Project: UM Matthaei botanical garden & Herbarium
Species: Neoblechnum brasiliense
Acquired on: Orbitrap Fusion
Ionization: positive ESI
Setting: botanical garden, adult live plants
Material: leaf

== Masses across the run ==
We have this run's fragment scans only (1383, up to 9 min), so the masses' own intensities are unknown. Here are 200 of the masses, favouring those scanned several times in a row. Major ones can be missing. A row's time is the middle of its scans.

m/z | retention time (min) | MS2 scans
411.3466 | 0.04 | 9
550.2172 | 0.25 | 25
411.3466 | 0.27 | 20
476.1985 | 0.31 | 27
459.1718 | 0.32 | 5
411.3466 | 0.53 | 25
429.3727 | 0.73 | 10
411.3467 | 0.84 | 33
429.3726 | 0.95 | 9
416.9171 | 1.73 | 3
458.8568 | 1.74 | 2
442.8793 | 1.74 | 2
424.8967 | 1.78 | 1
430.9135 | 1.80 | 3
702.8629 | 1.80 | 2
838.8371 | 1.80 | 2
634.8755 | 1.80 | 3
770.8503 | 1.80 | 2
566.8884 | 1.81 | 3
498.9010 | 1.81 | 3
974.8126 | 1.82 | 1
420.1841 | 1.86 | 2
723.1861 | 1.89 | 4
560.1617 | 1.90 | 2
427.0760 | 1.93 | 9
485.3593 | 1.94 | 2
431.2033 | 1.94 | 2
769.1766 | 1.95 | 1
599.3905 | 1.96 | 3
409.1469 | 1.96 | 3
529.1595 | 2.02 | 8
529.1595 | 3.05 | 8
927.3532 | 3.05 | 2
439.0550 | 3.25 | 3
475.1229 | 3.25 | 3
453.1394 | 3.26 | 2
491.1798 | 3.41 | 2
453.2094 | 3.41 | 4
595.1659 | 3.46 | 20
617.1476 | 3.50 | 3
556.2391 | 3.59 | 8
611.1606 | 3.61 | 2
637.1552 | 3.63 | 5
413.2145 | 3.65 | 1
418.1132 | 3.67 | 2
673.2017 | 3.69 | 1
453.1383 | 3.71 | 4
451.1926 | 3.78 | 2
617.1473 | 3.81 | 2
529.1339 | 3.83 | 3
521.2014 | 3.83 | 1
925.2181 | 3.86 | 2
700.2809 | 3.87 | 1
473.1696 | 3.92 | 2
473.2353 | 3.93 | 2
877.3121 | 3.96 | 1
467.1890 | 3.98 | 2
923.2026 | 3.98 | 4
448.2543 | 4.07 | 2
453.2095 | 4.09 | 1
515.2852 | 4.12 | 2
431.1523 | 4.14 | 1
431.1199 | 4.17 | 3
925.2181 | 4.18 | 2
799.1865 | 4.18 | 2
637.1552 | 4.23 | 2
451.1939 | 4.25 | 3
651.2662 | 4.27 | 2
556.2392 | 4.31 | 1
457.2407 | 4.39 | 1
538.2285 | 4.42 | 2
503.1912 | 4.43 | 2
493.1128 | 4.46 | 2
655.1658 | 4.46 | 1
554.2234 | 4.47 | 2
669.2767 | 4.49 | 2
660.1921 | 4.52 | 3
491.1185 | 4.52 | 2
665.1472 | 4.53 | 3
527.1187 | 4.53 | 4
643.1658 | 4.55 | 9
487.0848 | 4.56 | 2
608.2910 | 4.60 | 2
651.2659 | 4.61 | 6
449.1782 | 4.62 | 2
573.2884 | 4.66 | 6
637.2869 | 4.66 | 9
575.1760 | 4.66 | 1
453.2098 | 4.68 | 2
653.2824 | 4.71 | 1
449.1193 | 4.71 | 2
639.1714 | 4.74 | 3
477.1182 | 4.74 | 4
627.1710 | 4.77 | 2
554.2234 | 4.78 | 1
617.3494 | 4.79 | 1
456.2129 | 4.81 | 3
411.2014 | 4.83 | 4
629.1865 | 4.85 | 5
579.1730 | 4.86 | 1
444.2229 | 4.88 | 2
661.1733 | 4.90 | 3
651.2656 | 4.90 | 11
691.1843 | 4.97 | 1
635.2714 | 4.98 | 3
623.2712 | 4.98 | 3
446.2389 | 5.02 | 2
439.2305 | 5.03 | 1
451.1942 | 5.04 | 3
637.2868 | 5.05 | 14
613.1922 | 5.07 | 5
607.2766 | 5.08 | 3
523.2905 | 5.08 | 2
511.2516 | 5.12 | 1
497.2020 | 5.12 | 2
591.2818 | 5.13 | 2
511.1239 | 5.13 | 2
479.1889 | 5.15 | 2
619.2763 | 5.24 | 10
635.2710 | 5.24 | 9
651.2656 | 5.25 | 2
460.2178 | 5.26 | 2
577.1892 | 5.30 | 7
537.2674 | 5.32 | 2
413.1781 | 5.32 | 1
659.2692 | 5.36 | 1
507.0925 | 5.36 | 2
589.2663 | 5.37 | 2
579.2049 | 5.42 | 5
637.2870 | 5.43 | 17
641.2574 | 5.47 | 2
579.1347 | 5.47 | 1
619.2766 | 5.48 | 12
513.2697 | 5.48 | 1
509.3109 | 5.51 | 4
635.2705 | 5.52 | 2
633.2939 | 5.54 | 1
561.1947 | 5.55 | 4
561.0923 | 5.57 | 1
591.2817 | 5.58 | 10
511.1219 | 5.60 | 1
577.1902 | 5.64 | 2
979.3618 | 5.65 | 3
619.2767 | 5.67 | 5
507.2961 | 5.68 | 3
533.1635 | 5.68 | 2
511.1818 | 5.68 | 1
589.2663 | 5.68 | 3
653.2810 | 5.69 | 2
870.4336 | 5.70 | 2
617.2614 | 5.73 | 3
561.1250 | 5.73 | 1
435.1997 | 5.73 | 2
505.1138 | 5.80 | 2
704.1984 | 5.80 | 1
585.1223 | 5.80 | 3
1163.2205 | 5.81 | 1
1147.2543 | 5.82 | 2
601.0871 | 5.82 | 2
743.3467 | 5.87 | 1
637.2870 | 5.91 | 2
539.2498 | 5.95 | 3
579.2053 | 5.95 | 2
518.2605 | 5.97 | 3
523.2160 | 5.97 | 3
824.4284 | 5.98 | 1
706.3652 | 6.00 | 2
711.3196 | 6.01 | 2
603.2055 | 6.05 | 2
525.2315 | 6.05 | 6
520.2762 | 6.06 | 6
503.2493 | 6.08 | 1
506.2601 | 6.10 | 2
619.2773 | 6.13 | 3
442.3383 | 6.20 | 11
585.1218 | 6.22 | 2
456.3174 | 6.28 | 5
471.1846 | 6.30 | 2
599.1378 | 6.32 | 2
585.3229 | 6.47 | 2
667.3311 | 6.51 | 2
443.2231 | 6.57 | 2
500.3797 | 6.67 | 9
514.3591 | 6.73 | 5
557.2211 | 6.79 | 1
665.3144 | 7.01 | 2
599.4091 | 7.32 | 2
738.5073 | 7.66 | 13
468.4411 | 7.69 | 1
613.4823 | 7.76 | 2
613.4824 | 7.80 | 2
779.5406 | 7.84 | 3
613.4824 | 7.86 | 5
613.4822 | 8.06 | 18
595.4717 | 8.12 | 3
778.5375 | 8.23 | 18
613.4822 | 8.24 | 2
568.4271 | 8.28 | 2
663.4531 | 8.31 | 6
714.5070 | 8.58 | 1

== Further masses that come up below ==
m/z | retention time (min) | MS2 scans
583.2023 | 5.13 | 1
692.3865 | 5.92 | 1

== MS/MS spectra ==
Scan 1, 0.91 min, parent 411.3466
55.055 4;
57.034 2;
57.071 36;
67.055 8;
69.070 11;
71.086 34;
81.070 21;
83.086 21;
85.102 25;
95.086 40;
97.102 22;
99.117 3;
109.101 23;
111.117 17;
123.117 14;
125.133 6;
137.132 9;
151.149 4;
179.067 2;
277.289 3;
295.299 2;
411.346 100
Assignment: C25H47O4+; most likely C25H48O5 as [M+H-H2O]+. No structure assigned. Likely class: Glycerolipids.
Peak assignments:
  411.346 C25H47O4+ (precursor)
  295.299 C20H39O+
  277.289 C20H37+
  151.149 C11H19+
  137.132 C10H17+
  125.133 C9H17+
  123.117 C9H15+
  111.117 C8H15+
  109.101 C8H13+
  99.117 C7H15+
  97.102 C7H13+
  95.086 C7H11+
  85.102 C6H13+
  83.086 C6H11+
  81.070 C6H9+
  71.086 C5H11+
  69.070 C5H9+
  67.055 C5H7+
  57.071 C4H9+
  57.034 C3H5O+
  55.055 C4H7+

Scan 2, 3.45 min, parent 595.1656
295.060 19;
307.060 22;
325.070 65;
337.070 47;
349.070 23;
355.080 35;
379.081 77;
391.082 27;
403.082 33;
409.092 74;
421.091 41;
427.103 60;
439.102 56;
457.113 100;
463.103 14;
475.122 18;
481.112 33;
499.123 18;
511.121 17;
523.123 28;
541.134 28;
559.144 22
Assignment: Vicenin 2, C27H30O15, [M+H]+, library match (level 2). SMILES O=c1cc(-c2ccc(O)cc2)oc2c(C3OC(CO)C(O)C(O)C3O)c(O)c(C3OC(CO)C(O)C(O)C3O)c(O)c12. Compound class: Phenylpropanoids and polyketides / Flavonoids.
Peak assignments:
  559.144 C27H27O13+ (2 H2O lost)
  541.134 C27H25O12+ (3 H2O lost)
  523.123 C27H23O11+
  511.121 C26H23O11+
  499.123 C25H23O11+
  481.112 C25H21O10+
  463.103 C25H19O9+
  457.113 C23H21O10+
  427.103 C22H19O9+
  355.080 C19H15O7+
  337.070 C19H13O6+
  325.070 C18H13O6+
  307.060 C18H11O5+
  295.060 C17H11O5+

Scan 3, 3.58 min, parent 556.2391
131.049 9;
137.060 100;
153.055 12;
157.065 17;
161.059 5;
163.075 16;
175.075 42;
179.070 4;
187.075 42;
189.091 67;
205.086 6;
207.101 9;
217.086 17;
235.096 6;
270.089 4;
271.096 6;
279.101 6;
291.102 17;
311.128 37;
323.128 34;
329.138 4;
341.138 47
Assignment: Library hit: COc1cc(C(O)C2COC(c3ccc(OC4OC(CO)C(O)C(O)C4O)c(OC)c3)C2CO)ccc1O; C26H34O12; [M+NH4]+. A positional isomer or stereoisomer could give the same spectrum. (Lignans, neolignans and related compounds / Lignan glycosides).
Peak assignments:
  291.102 C19H15O3+
  279.101 C18H15O3+
  271.096 C16H15O4+
  217.086 C13H13O3+
  207.101 C12H15O3+
  205.086 C12H13O3+
  189.091 C12H13O2+
  187.075 C12H11O2+
  175.075 C11H11O2+
  163.075 C10H11O2+
  157.065 C11H9O+
  153.055 C8H9O3+
  137.060 C8H9O2+

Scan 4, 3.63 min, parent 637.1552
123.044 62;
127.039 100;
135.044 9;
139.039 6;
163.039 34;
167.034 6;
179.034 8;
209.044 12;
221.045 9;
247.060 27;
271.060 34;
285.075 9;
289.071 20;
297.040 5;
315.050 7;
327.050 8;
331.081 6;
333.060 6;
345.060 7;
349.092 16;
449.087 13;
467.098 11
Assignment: Likely O=C(O)CC1c2c(O)cc(O)c(C3c4c(O)cc(O)cc4OC(c4ccc(O)c(O)c4)C3O)c2OC(c2ccc(O)c(O)c2)C1O (C32H28O14, [M+H]+). Likely class: Flavonoids.
Candidates for C32H28O14 [M+H]+, with the chance of each:
  O=C(O)CC1c2c(O)cc(O)c(C3c4c(O)cc(O)cc4OC(c4ccc(O)c(O)c4)C3O)c2OC(c2ccc(O)c(O)c2)C1O: 73%
  none of these: 27%
Peak assignments:
  467.098 C24H19O10+
  449.087 C24H17O9+
  349.092 C17H17O8+ from *c1c(O)cc(O)c2c1OC(c1ccc(O)c(O)c1)C(O)C2CC(=O)O
  345.060 C17H13O8+
  333.060 C16H13O8+
  331.081 C17H15O7+
  327.050 C17H11O7+
  315.050 C16H11O7+
  297.040 C16H9O6+
  289.071 C15H13O6+ from *C1c2c(O)cc(O)cc2OC(c2ccc(O)c(O)c2)C1O
  285.075 C16H13O5+
  271.060 C15H11O5+
  247.060 C13H11O5+
  221.045 C11H9O5+
  209.044 C10H9O5+
  179.034 C9H7O4+
  167.034 C8H7O4+
  163.039 C9H7O3+
  139.039 C7H7O3+
  135.044 C8H7O2+
  127.039 C6H7O3+
  123.044 C7H7O2+

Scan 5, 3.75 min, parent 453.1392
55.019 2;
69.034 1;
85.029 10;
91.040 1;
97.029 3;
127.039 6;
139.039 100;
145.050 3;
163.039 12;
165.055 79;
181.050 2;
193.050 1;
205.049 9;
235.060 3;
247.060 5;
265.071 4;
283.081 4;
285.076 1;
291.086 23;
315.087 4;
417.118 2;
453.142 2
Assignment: [M+H]+ of C21H24O11; a weak lead is Catechin 7-O-glucopyranoside, OCC1OC(Oc2cc(O)c3c(c2)OC(c2ccc(O)c(O)c2)C(O)C3)C(O)C(O)C1O or something close to it. Likely class: Flavonoids.
Candidates for C21H24O11 [M+H]+, with the chance of each:
  Catechin 7-O-glucopyranoside, OCC1OC(Oc2cc(O)c3c(c2)OC(c2ccc(O)c(O)c2)C(O)C3)C(O)C(O)C1O: 27%
  Catechin-5-O-glucoside, OCC1OC(Oc2cc(O)cc3c2CC(O)C(c2ccc(O)c(O)c2)O3)C(O)C(O)C1O: 12%
  Catechin 3'-glucoside, OCC1OC(Oc2cc(C3Oc4cc(O)cc(O)c4CC3O)ccc2O)C(O)C(O)C1O: 3%
  none of these: 58%
Peak assignments:
  453.142 C21H25O11+ (precursor)
  315.087 C17H15O6+
  291.086 C15H15O6+
  283.081 C13H15O7+
  247.060 C13H11O5+
  205.049 C11H9O4+
  165.055 C9H9O3+
  163.039 C9H7O3+
  139.039 C7H7O3+
  127.039 C6H7O3+
  85.029 C4H5O2+

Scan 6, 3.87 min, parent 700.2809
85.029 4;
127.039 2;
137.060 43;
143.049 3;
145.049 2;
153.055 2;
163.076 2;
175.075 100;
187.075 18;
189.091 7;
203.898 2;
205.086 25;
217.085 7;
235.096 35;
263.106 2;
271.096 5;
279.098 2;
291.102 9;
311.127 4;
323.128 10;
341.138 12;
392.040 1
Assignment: Putatively Pinoresinol diglucoside (C32H42O16, [M+NH4]+): COc1cc(C2OCC3C(c4ccc(OC5OC(CO)C(O)C(O)C5O)c(OC)c4)OCC23)ccc1OC1OC(CO)C(O)C(O)C1O A positional isomer or stereoisomer could give the same spectrum. Class: Lignan glycosides.
Peak assignments:
  341.138 C20H21O5+
  323.128 C20H19O4+
  311.127 C19H19O4+
  291.102 C19H15O3+
  271.096 C16H15O4+
  235.096 C13H15O4+
  217.085 C13H13O3+
  205.086 C12H13O3+
  189.091 C12H13O2+
  187.075 C12H11O2+
  175.075 C11H11O2+
  153.055 C8H9O3+
  143.049 C10H7O+
  137.060 C8H9O2+
  85.029 C4H5O2+

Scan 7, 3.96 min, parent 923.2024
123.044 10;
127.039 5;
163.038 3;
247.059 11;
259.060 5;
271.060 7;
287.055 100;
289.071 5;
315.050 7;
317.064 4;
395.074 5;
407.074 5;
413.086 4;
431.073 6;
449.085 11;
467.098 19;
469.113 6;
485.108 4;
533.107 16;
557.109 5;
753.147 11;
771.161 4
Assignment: [M+H]+ of C47H38O20; a weak lead is O=C(O)CC1c2c(O)cc(O)c(C3c4c(O)cc5c(c4OC(c4ccc(O)c(O)c4)C3O)C3c4c(O)cc(O)cc4OC(c4ccc(O)c(O)c4)(O5)C3O)c2OC(c2ccc(O)c(O)c2)C1O or something close to it. Likely class: Flavonoids.
Candidates for C47H38O20 [M+H]+, with the chance of each:
  O=C(O)CC1c2c(O)cc(O)c(C3c4c(O)cc5c(c4OC(c4ccc(O)c(O)c4)C3O)C3c4c(O)cc(O)cc4OC(c4ccc(O)c(O)c4)(O5)C3O)c2OC(c2ccc(O)c(O)c2)C1O: 35%
  none of these: 65%
Peak assignments:
  753.147 C39H29O16+
  557.109 C30H21O11+
  533.107 C28H21O11+
  485.108 C24H21O11+
  469.113 C24H21O10+
  467.098 C24H19O10+
  449.085 C24H17O9+
  395.074 C21H15O8+
  315.050 C16H11O7+
  289.071 C15H13O6+
  287.055 C15H11O6+
  271.060 C15H11O5+
  259.060 C14H11O5+
  247.059 C13H11O5+
  127.039 C6H7O3+
  123.044 C7H7O2+

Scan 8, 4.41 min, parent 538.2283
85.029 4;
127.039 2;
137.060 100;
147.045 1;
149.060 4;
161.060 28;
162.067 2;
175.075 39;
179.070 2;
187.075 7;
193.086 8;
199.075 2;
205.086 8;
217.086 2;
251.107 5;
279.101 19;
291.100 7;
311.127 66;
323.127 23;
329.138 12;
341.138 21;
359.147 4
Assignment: Level 3: C26H32O11 | [M+NH4]+ | Dehydrodiconiferyl alcohol 4-O-beta-D-glucopyranoside or isomer | COc1cc(C2Oc3c(OC)cc(C=CCO)cc3C2CO)ccc1OC1OC(CO)C(O)C(O)C1O. Class: Phenylpropanoids and polyketides / 2-arylbenzofuran flavonoids.
Peak assignments:
  341.138 C20H21O5+
  329.138 C19H21O5+
  311.127 C19H19O4+
  279.101 C18H15O3+
  251.107 C17H15O2+
  217.086 C13H13O3+
  205.086 C12H13O3+
  199.075 C13H11O2+
  193.086 C11H13O3+
  187.075 C12H11O2+
  175.075 C11H11O2+
  161.060 C10H9O2+
  149.060 C9H9O2+
  147.045 C9H7O2+
  137.060 C8H9O2+
  85.029 C4H5O2+

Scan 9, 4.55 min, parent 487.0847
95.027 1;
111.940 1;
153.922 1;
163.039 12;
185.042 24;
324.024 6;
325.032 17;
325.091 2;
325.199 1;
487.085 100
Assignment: [M+Na]+ of C21H20O12: Hyperoside, O=c1c(OC2OC(CO)C(O)C(O)C2O)c(-c2ccc(O)c(O)c2)oc2cc(O)cc(O)c12, or an isomer much like it. Likely class: Flavonoids.
Candidates for C21H20O12 [M+Na]+, with the chance of each:
  Hyperoside, O=c1c(OC2OC(CO)C(O)C(O)C2O)c(-c2ccc(O)c(O)c2)oc2cc(O)cc(O)c12: 30%
  Isoquercitroside, O=c1c(OC2OC(C(O)CO)C(O)C2O)c(-c2ccc(O)c(O)c2)oc2cc(O)cc(O)c12: 9%
  O=c1c(OC2OC(CO)C(O)C(O)C2O)c(-c2cc(O)cc(O)c2)oc2cc(O)cc(O)c12: 3%
  none of these: 58%
Peak assignments:
  487.085 C21H20NaO12+ (precursor)
  325.032 C15H10NaO7+
  324.024 C15H9NaO7+•
  185.042 C6H10NaO5+
  163.039 C9H7O3+

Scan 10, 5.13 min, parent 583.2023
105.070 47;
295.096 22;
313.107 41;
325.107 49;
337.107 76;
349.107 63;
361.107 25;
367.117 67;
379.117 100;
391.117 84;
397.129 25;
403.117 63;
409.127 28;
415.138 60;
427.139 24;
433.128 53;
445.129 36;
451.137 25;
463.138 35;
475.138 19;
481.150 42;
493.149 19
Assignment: Likely O=C(CCc1ccccc1)c1c(O)c(C2OC(CO)C(O)C(O)C2O)c(O)c(C2OC(CO)C(O)C(O)C2O)c1O (C27H34O14, [M+H]+). Some main peaks are unassigned, so the spectrum may be mixed.

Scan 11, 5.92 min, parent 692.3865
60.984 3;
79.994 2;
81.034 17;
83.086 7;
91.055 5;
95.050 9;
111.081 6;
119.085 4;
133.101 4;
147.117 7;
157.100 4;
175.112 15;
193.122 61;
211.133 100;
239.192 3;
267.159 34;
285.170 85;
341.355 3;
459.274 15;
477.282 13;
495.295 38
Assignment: Likely the lipid MGDG 24:4;O4 (C33H54O14, [M+NH4]+).
Peak assignments:
  495.295 C27H43O8+
  285.170 C15H25O5+
  267.159 C15H23O4+
  211.133 C12H19O3+
  193.122 C12H17O2+
  175.112 C12H15O+
  147.117 C11H15+
  133.101 C10H13+
  111.081 C7H11O+
  95.050 C6H7O+
  91.055 C7H7+
  83.086 C6H11+
  81.034 C5H5O+

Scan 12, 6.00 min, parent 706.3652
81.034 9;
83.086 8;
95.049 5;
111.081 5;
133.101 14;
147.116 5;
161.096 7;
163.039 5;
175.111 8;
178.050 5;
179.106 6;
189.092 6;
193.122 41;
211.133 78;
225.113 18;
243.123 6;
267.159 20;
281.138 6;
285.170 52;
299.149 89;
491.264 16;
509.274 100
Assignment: A weak lead: MGDG 24:5;O5, C33H52O15, [M+NH4]+.
Peak assignments:
  509.274 C27H41O9+
  299.149 C15H23O6+
  285.170 C15H25O5+
  281.138 C15H21O5+
  267.159 C15H23O4+
  243.123 C12H19O5+
  225.113 C12H17O4+
  211.133 C12H19O3+
  193.122 C12H17O2+
  189.092 C12H13O2+
  179.106 C11H15O2+
  178.050 C9H8NO3+
  175.111 C12H15O+
  163.039 C9H7O3+
  161.096 C11H13O+
  147.116 C11H15+
  133.101 C10H13+
  111.081 C7H11O+
  95.049 C6H7O+
  83.086 C6H11+
  81.034 C5H5O+

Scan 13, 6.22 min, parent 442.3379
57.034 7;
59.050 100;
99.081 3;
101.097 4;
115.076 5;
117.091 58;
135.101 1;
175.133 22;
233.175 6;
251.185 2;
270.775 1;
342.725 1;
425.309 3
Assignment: Likely PPG (7), CC(O)COC(C)COC(C)COC(C)COC(C)COC(C)COC(C)CO (C21H44O8, [M+NH4]+). Likely class: Organooxygen compounds.
Candidates for C21H44O8 [M+NH4]+, with the chance of each:
  PPG (7), CC(O)COC(C)COC(C)COC(C)COC(C)COC(C)COC(C)CO: 86%
  CC(O)COCC(C)OCC(C)OCC(C)OCC(C)OCC(C)OCC(C)O: 3%
  none of these: 11%
Peak assignments:
  233.175 C12H25O4+
  175.133 C9H19O3+
  117.091 C6H13O2+
  115.076 C6H11O2+
  59.050 C3H7O+
  57.034 C3H5O+

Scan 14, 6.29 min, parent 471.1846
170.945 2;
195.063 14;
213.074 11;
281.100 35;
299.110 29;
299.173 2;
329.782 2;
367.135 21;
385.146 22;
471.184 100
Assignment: Likely CC(O)CC(=O)OC(C)CC(=O)OC(C)CC(=O)OC(C)CC(=O)OC(C)CC(=O)O (C20H32O11, [M+Na]+). Likely class: Carboxylic acids and derivatives.
Candidates for C20H32O11 [M+Na]+, with the chance of each:
  CC(O)CC(=O)OC(C)CC(=O)OC(C)CC(=O)OC(C)CC(=O)OC(C)CC(=O)O: 78%
  none of these: 22%
Peak assignments:
  471.184 C20H32NaO11+ (precursor)
  385.146 C16H26NaO9+ (C4H6O2 lost)
  367.135 C16H24NaO8+
  299.110 C12H20NaO7+
  281.100 C12H18NaO6+
  213.074 C8H14NaO5+
  195.063 C8H12NaO4+

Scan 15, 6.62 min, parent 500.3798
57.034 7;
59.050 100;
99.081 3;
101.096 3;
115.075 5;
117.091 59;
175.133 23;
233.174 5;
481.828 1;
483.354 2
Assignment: Likely PPG (8), CC(O)COC(C)COC(C)COC(C)COC(C)COC(C)COC(C)COC(C)CO (C24H50O9, [M+NH4]+). Likely class: Organooxygen compounds.
Candidates for C24H50O9 [M+NH4]+, with the chance of each:
  PPG (8), CC(O)COC(C)COC(C)COC(C)COC(C)COC(C)COC(C)COC(C)CO: 72%
  CC(O)COC(C)COC(C)COC(C)COCC(C)OCC(C)OCC(C)OCC(C)O: 6%
  none of these: 22%
Peak assignments:
  233.174 C12H25O4+
  175.133 C9H19O3+
  117.091 C6H13O2+
  115.075 C6H11O2+
  59.050 C3H7O+
  57.034 C3H5O+

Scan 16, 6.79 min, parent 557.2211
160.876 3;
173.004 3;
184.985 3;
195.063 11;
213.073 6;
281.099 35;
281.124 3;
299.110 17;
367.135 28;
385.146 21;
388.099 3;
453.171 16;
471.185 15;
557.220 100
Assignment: Likely CC(O)CC(=O)OC(C)CC(=O)OC(C)CC(=O)OC(C)CC(=O)OC(C)CC(=O)OC(C)CC(=O)O (C24H38O13, [M+Na]+). Likely class: Carboxylic acids and derivatives.
Candidates for C24H38O13 [M+Na]+, with the chance of each:
  CC(O)CC(=O)OC(C)CC(=O)OC(C)CC(=O)OC(C)CC(=O)OC(C)CC(=O)OC(C)CC(=O)O: 79%
  none of these: 21%
Peak assignments:
  557.220 C24H38NaO13+ (precursor)
  385.146 C16H26NaO9+
  367.135 C16H24NaO8+
  299.110 C12H20NaO7+
  281.124 C11H21O8+
  281.099 C12H18NaO6+
  213.073 C8H14NaO5+
  195.063 C8H12NaO4+

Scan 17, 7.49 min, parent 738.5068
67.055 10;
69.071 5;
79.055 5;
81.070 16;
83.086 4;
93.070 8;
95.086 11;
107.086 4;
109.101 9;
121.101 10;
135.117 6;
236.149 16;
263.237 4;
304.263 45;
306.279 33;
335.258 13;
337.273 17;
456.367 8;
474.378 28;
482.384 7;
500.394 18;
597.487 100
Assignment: Level 3: PE 36:5 | C41H72NO8P | [M+H]+.
Peak assignments:
  597.487 C39H65O4+
  482.384 C28H52NO5+
  456.367 C26H50NO5+
  337.273 C21H37O3+
  335.258 C21H35O3+
  306.279 C20H36NO+
  304.263 C20H34NO+
  236.149 C10H22NO5+
  135.117 C10H15+
  121.101 C9H13+
  109.101 C8H13+
  107.086 C8H11+
  95.086 C7H11+
  93.070 C7H9+
  81.070 C6H9+
  79.055 C6H7+
  69.071 C5H9+
  67.055 C5H7+

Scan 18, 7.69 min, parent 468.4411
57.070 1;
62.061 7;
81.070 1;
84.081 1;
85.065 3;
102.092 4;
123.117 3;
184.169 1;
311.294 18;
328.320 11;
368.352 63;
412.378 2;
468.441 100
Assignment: [M+H]+ of C29H57NO3; probably CCCCCCCCCCCCCCCCCC(=O)OCCN1C(C)(C)CC(O)CC1(C)C or a near isomer. Likely class: Fatty Acyls.
Peak assignments:
  468.441 C29H58NO3+ (precursor)
  368.352 C23H46NO2+
  328.320 C20H42NO2+
  311.294 C20H39O2+
  123.117 C9H15+
  102.092 C5H12NO+
  85.065 C5H9O+
  62.061 C2H8NO+

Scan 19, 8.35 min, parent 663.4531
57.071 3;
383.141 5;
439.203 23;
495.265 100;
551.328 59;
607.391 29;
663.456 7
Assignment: Putatively Tris(2,4-di-tert-butylphenyl)phosphate (C42H63O4P, [M+H]+): CC(C)(C)c1ccc(OP(=O)(Oc2ccc(C(C)(C)C)cc2C(C)(C)C)Oc2ccc(C(C)(C)C)cc2C(C)(C)C)c(C(C)(C)C)c1. Compound class: Organic acids and derivatives / Organic phosphoric acids and derivatives.
Peak assignments:
  663.456 C42H64O4P+ (precursor)
  607.391 C38H56O4P+ (C4H8 lost)
  551.328 C34H48O4P+
  495.265 C30H40O4P+
  439.203 C26H32O4P+
  383.141 C22H24O4P+

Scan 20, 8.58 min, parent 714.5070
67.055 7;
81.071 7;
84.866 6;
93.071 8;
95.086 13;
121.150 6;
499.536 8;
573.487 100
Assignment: PE 34:3, C39H72NO8P, [M+H]+; phosphatidylethanolamine by its class-specific fragments. Sum composition; the individual chains are not resolved.
Peak assignments:
  573.487 C37H65O4+
  95.086 C7H11+
  81.071 C6H9+
  67.055 C5H7+

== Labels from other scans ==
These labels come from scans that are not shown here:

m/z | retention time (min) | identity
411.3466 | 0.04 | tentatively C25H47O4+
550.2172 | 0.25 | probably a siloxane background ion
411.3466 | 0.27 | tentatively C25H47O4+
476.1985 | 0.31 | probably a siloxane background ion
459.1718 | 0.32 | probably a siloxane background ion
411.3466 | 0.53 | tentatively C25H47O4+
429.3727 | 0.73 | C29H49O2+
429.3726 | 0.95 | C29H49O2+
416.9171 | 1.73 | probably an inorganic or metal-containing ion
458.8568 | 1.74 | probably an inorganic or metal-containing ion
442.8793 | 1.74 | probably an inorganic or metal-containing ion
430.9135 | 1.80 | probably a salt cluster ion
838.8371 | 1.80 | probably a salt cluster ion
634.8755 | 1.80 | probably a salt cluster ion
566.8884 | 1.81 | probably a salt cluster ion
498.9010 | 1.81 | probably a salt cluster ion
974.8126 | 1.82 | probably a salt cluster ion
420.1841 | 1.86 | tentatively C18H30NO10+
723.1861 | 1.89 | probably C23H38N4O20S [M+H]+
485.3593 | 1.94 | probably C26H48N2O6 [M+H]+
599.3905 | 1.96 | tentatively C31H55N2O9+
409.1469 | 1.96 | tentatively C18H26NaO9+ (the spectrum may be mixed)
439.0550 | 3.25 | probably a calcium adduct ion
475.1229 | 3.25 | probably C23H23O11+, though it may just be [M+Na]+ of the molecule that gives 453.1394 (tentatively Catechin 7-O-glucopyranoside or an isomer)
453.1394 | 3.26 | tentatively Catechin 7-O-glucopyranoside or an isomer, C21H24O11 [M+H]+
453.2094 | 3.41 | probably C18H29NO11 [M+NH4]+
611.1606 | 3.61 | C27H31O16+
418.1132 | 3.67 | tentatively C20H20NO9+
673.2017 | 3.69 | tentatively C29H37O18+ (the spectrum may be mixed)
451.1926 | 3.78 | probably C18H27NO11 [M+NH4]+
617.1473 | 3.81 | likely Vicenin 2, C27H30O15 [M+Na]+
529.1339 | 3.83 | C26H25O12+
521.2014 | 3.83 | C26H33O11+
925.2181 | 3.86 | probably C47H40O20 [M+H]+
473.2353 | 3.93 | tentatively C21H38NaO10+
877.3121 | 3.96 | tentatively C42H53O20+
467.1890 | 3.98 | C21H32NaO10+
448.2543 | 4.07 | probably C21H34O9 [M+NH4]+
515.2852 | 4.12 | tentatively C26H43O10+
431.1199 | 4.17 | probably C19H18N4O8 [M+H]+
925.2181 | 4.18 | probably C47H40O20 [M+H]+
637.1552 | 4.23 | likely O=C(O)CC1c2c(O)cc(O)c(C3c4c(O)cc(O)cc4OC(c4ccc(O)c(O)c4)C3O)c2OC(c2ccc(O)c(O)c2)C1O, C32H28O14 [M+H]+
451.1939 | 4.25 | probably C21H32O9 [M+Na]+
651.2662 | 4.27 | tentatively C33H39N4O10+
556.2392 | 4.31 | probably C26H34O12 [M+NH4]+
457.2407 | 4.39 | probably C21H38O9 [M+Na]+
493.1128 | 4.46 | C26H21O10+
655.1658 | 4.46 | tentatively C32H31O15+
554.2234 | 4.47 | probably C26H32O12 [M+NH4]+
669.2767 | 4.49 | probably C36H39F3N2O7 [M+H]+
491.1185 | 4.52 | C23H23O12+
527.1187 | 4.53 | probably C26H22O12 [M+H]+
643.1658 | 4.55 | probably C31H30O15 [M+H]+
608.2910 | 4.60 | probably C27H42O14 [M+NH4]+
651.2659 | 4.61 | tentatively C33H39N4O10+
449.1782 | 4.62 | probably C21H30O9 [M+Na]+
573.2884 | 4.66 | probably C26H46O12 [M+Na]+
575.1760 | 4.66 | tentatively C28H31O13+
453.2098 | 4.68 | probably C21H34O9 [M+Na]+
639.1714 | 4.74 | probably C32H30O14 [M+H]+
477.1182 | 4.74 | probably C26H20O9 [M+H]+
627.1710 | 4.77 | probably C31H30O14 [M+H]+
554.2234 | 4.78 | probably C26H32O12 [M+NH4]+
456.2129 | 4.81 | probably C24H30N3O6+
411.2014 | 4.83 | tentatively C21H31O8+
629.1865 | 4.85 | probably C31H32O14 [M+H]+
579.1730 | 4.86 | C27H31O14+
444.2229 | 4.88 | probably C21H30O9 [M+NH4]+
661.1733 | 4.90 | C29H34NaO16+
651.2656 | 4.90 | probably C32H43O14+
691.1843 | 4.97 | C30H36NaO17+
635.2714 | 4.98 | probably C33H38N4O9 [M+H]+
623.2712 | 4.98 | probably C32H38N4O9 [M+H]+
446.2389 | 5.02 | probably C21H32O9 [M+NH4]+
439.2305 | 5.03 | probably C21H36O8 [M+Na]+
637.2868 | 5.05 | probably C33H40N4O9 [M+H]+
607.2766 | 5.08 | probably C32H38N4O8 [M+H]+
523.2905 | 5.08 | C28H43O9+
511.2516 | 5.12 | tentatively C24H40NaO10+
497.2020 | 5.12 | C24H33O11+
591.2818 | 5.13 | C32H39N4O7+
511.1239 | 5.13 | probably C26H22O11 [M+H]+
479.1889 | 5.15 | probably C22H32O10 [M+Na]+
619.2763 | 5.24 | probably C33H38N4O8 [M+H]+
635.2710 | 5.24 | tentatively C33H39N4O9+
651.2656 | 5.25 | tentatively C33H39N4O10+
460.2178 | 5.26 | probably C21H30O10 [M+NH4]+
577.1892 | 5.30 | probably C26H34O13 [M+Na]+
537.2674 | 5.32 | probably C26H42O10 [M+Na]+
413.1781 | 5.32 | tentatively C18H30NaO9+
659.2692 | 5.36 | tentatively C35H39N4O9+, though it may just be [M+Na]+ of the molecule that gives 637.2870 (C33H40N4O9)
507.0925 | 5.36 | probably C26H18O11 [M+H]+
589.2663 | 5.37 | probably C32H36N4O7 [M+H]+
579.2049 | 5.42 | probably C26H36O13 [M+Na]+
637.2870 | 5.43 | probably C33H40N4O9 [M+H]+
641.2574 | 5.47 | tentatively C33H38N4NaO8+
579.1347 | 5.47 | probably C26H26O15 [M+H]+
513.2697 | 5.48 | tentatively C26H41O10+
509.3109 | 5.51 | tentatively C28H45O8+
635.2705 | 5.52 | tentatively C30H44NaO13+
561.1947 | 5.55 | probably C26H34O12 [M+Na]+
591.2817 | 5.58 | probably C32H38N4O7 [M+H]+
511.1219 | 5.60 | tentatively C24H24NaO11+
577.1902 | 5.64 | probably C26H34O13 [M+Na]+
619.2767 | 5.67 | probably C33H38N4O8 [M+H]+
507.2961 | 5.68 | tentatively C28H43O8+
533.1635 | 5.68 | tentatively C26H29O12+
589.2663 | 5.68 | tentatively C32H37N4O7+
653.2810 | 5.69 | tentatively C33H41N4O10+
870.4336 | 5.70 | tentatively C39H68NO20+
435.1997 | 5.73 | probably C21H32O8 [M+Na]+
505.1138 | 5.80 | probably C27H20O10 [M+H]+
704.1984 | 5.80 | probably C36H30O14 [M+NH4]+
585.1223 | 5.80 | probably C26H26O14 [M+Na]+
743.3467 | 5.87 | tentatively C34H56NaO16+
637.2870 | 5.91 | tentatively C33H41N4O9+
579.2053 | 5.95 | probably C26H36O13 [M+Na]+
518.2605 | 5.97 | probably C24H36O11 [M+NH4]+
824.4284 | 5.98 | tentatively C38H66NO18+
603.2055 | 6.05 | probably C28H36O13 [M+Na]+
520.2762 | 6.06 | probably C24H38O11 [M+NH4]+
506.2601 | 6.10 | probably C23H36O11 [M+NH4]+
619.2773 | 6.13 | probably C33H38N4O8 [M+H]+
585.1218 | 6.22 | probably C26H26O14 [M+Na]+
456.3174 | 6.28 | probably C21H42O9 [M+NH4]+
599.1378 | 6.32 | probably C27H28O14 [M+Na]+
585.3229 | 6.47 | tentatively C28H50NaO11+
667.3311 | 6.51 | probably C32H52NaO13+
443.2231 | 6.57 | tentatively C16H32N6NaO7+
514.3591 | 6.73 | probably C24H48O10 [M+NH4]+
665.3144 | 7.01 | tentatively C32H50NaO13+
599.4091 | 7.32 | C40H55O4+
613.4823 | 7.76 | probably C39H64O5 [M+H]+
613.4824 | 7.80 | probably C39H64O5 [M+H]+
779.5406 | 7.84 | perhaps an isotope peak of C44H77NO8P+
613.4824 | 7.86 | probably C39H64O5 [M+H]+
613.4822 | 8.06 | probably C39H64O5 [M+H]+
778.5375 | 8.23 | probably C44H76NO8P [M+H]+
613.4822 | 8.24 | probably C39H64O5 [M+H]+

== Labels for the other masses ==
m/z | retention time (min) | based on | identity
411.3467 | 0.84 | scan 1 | probably C25H48O5 [M+H-H2O]+
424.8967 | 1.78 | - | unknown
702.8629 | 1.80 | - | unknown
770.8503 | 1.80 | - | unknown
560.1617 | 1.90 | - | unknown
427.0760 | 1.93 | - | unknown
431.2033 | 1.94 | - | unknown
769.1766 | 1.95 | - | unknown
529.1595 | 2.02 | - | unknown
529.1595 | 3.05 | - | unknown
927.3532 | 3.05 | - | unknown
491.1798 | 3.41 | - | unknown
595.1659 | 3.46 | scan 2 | putatively Vicenin 2, C27H30O15 [M+H]+
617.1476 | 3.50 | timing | probably [M+Na]+ of the molecule that gives 595.1659 (putatively Vicenin 2)
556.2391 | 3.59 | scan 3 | putatively COc1cc(C(O)C2COC(c3ccc(OC4OC(CO)C(O)C(O)C4O)c(OC)c3)C2CO)ccc1O or an isomer, C26H34O12 [M+NH4]+
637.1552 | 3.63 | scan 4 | likely O=C(O)CC1c2c(O)cc(O)c(C3c4c(O)cc(O)cc4OC(c4ccc(O)c(O)c4)C3O)c2OC(c2ccc(O)c(O)c2)C1O, C32H28O14 [M+H]+
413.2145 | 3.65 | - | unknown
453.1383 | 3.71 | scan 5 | tentatively Catechin 7-O-glucopyranoside or an isomer, C21H24O11 [M+H]+
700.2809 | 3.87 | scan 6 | putatively Pinoresinol diglucoside or an isomer, C32H42O16 [M+NH4]+
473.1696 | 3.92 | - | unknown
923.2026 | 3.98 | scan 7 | tentatively O=C(O)CC1c2c(O)cc(O)c(C3c4c(O)cc5c(c4OC(c4ccc(O)c(O)c4)C3O)C3c4c(O)cc(O)cc4OC(c4ccc(O)c(O)c4)(O5)C3O)c2OC(c2ccc(O)c(O)c2)C1O or an isomer, C47H38O20 [M+H]+
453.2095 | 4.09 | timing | probably [M+Na]+ of the molecule that gives 448.2543 (C21H34O9)
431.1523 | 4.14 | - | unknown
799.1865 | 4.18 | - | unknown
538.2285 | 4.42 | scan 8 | tentatively Dehydrodiconiferyl alcohol 4-O-beta-D-glucopyranoside or an isomer, C26H32O11 [M+NH4]+
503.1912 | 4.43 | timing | probably [M+H-H2O]+ of the molecule that gives 538.2285 (C26H32O11)
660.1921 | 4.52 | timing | probably [M+NH4]+ of the molecule that gives 643.1658 (C31H30O15)
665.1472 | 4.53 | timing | probably [M+Na]+ of the molecule that gives 643.1658 (C31H30O15)
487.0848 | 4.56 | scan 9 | Hyperoside or an isomer, C21H20O12 [M+Na]+
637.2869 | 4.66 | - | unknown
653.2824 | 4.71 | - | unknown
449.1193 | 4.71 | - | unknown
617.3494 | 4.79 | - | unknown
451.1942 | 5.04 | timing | probably [M+Na]+ of the molecule that gives 446.2389 (C21H32O9)
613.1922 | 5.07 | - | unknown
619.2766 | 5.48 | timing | probably [M+H-H2O]+ of the molecule that gives 637.2870 (C33H40N4O9)
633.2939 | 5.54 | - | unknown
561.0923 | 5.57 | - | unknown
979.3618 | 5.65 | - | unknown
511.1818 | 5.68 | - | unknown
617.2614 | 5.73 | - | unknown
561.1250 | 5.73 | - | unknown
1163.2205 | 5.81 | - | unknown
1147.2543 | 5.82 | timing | probably [2M+Na]+ of the molecule that gives 585.1223 (C26H26O14)
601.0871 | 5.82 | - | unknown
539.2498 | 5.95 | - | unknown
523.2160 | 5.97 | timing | probably [M+Na]+ of the molecule that gives 518.2605 (C24H36O11)
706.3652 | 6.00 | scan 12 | tentatively MGDG 24:5;O5, C33H52O15 [M+NH4]+
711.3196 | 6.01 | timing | probably [M+Na]+ of the molecule that gives 706.3652 (tentatively MGDG 24:5;O5)
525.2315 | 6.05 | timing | probably [M+Na]+ of the molecule that gives 520.2762 (C24H38O11)
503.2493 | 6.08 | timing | probably [M+H]+ of the molecule that gives 520.2762 (C24H38O11)
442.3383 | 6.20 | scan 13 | likely PPG (7), C21H44O8 [M+NH4]+, usually a lab contaminant
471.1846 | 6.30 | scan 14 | likely CC(O)CC(=O)OC(C)CC(=O)OC(C)CC(=O)OC(C)CC(=O)OC(C)CC(=O)O, C20H32O11 [M+Na]+
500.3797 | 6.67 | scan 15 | likely PPG (8), C24H50O9 [M+NH4]+, usually a lab contaminant
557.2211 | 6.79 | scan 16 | likely CC(O)CC(=O)OC(C)CC(=O)OC(C)CC(=O)OC(C)CC(=O)OC(C)CC(=O)OC(C)CC(=O)O, C24H38O13 [M+Na]+, usually a lab contaminant
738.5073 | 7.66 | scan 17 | PE 36:5, C41H72NO8P [M+H]+
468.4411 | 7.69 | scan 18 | likely CCCCCCCCCCCCCCCCCC(=O)OCCN1C(C)(C)CC(O)CC1(C)C or an isomer, C29H57NO3 [M+H]+, usually a lab contaminant
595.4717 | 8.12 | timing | probably [M+H-H2O]+ of the molecule that gives 613.4822 (C39H64O5)
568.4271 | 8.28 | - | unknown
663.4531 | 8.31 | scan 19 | putatively Tris(2,4-di-tert-butylphenyl)phosphate, C42H63O4P [M+H]+, usually a lab contaminant
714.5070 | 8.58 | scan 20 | PE 34:3, C39H72NO8P [M+H]+
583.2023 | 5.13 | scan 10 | likely O=C(CCc1ccccc1)c1c(O)c(C2OC(CO)C(O)C(O)C2O)c(O)c(C2OC(CO)C(O)C(O)C2O)c1O, C27H34O14 [M+H]+ (the spectrum may be mixed)
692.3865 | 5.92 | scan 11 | likely MGDG 24:4;O4, C33H54O14 [M+NH4]+

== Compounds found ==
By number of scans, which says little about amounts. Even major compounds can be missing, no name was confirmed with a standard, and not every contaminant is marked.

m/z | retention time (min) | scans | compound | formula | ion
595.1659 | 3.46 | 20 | putatively Vicenin 2 | C27H30O15 | [M+H]+
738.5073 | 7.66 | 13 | PE 36:5 | C41H72NO8P | [M+H]+
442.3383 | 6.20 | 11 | likely PPG (7), usually a lab contaminant | C21H44O8 | [M+NH4]+
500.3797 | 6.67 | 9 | likely PPG (8), usually a lab contaminant | C24H50O9 | [M+NH4]+
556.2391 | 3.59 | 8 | putatively COc1cc(C(O)C2COC(c3ccc(OC4OC(CO)C(O)C(O)C4O)c(OC)c3)C2CO)ccc1O or an isomer | C26H34O12 | [M+NH4]+
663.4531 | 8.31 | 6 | putatively Tris(2,4-di-tert-butylphenyl)phosphate, usually a lab contaminant | C42H63O4P | [M+H]+
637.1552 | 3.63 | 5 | likely O=C(O)CC1c2c(O)cc(O)c(C3c4c(O)cc(O)cc4OC(c4ccc(O)c(O)c4)C3O)c2OC(c2ccc(O)c(O)c2)C1O | C32H28O14 | [M+H]+
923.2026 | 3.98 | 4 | tentatively O=C(O)CC1c2c(O)cc(O)c(C3c4c(O)cc5c(c4OC(c4ccc(O)c(O)c4)C3O)C3c4c(O)cc(O)cc4OC(c4ccc(O)c(O)c4)(O5)C3O)c2OC(c2ccc(O)c(O)c2)C1O or an isomer | C47H38O20 | [M+H]+
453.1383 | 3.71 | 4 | tentatively Catechin 7-O-glucopyranoside or an isomer | C21H24O11 | [M+H]+
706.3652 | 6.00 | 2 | tentatively MGDG 24:5;O5 | C33H52O15 | [M+NH4]+
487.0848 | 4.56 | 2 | Hyperoside or an isomer | C21H20O12 | [M+Na]+
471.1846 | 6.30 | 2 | likely CC(O)CC(=O)OC(C)CC(=O)OC(C)CC(=O)OC(C)CC(=O)OC(C)CC(=O)O | C20H32O11 | [M+Na]+
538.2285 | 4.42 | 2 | tentatively Dehydrodiconiferyl alcohol 4-O-beta-D-glucopyranoside or an isomer | C26H32O11 | [M+NH4]+
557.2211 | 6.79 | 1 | likely CC(O)CC(=O)OC(C)CC(=O)OC(C)CC(=O)OC(C)CC(=O)OC(C)CC(=O)OC(C)CC(=O)O, usually a lab contaminant | C24H38O13 | [M+Na]+
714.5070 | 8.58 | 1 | PE 34:3 | C39H72NO8P | [M+H]+
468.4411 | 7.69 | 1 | likely CCCCCCCCCCCCCCCCCC(=O)OCCN1C(C)(C)CC(O)CC1(C)C or an isomer, usually a lab contaminant | C29H57NO3 | [M+H]+
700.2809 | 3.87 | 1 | putatively Pinoresinol diglucoside or an isomer | C32H42O16 | [M+NH4]+
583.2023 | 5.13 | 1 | likely O=C(CCc1ccccc1)c1c(O)c(C2OC(CO)C(O)C(O)C2O)c(O)c(C2OC(CO)C(O)C(O)C2O)c1O (the spectrum may be mixed) | C27H34O14 | [M+H]+
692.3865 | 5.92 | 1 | likely MGDG 24:4;O4 | C33H54O14 | [M+NH4]+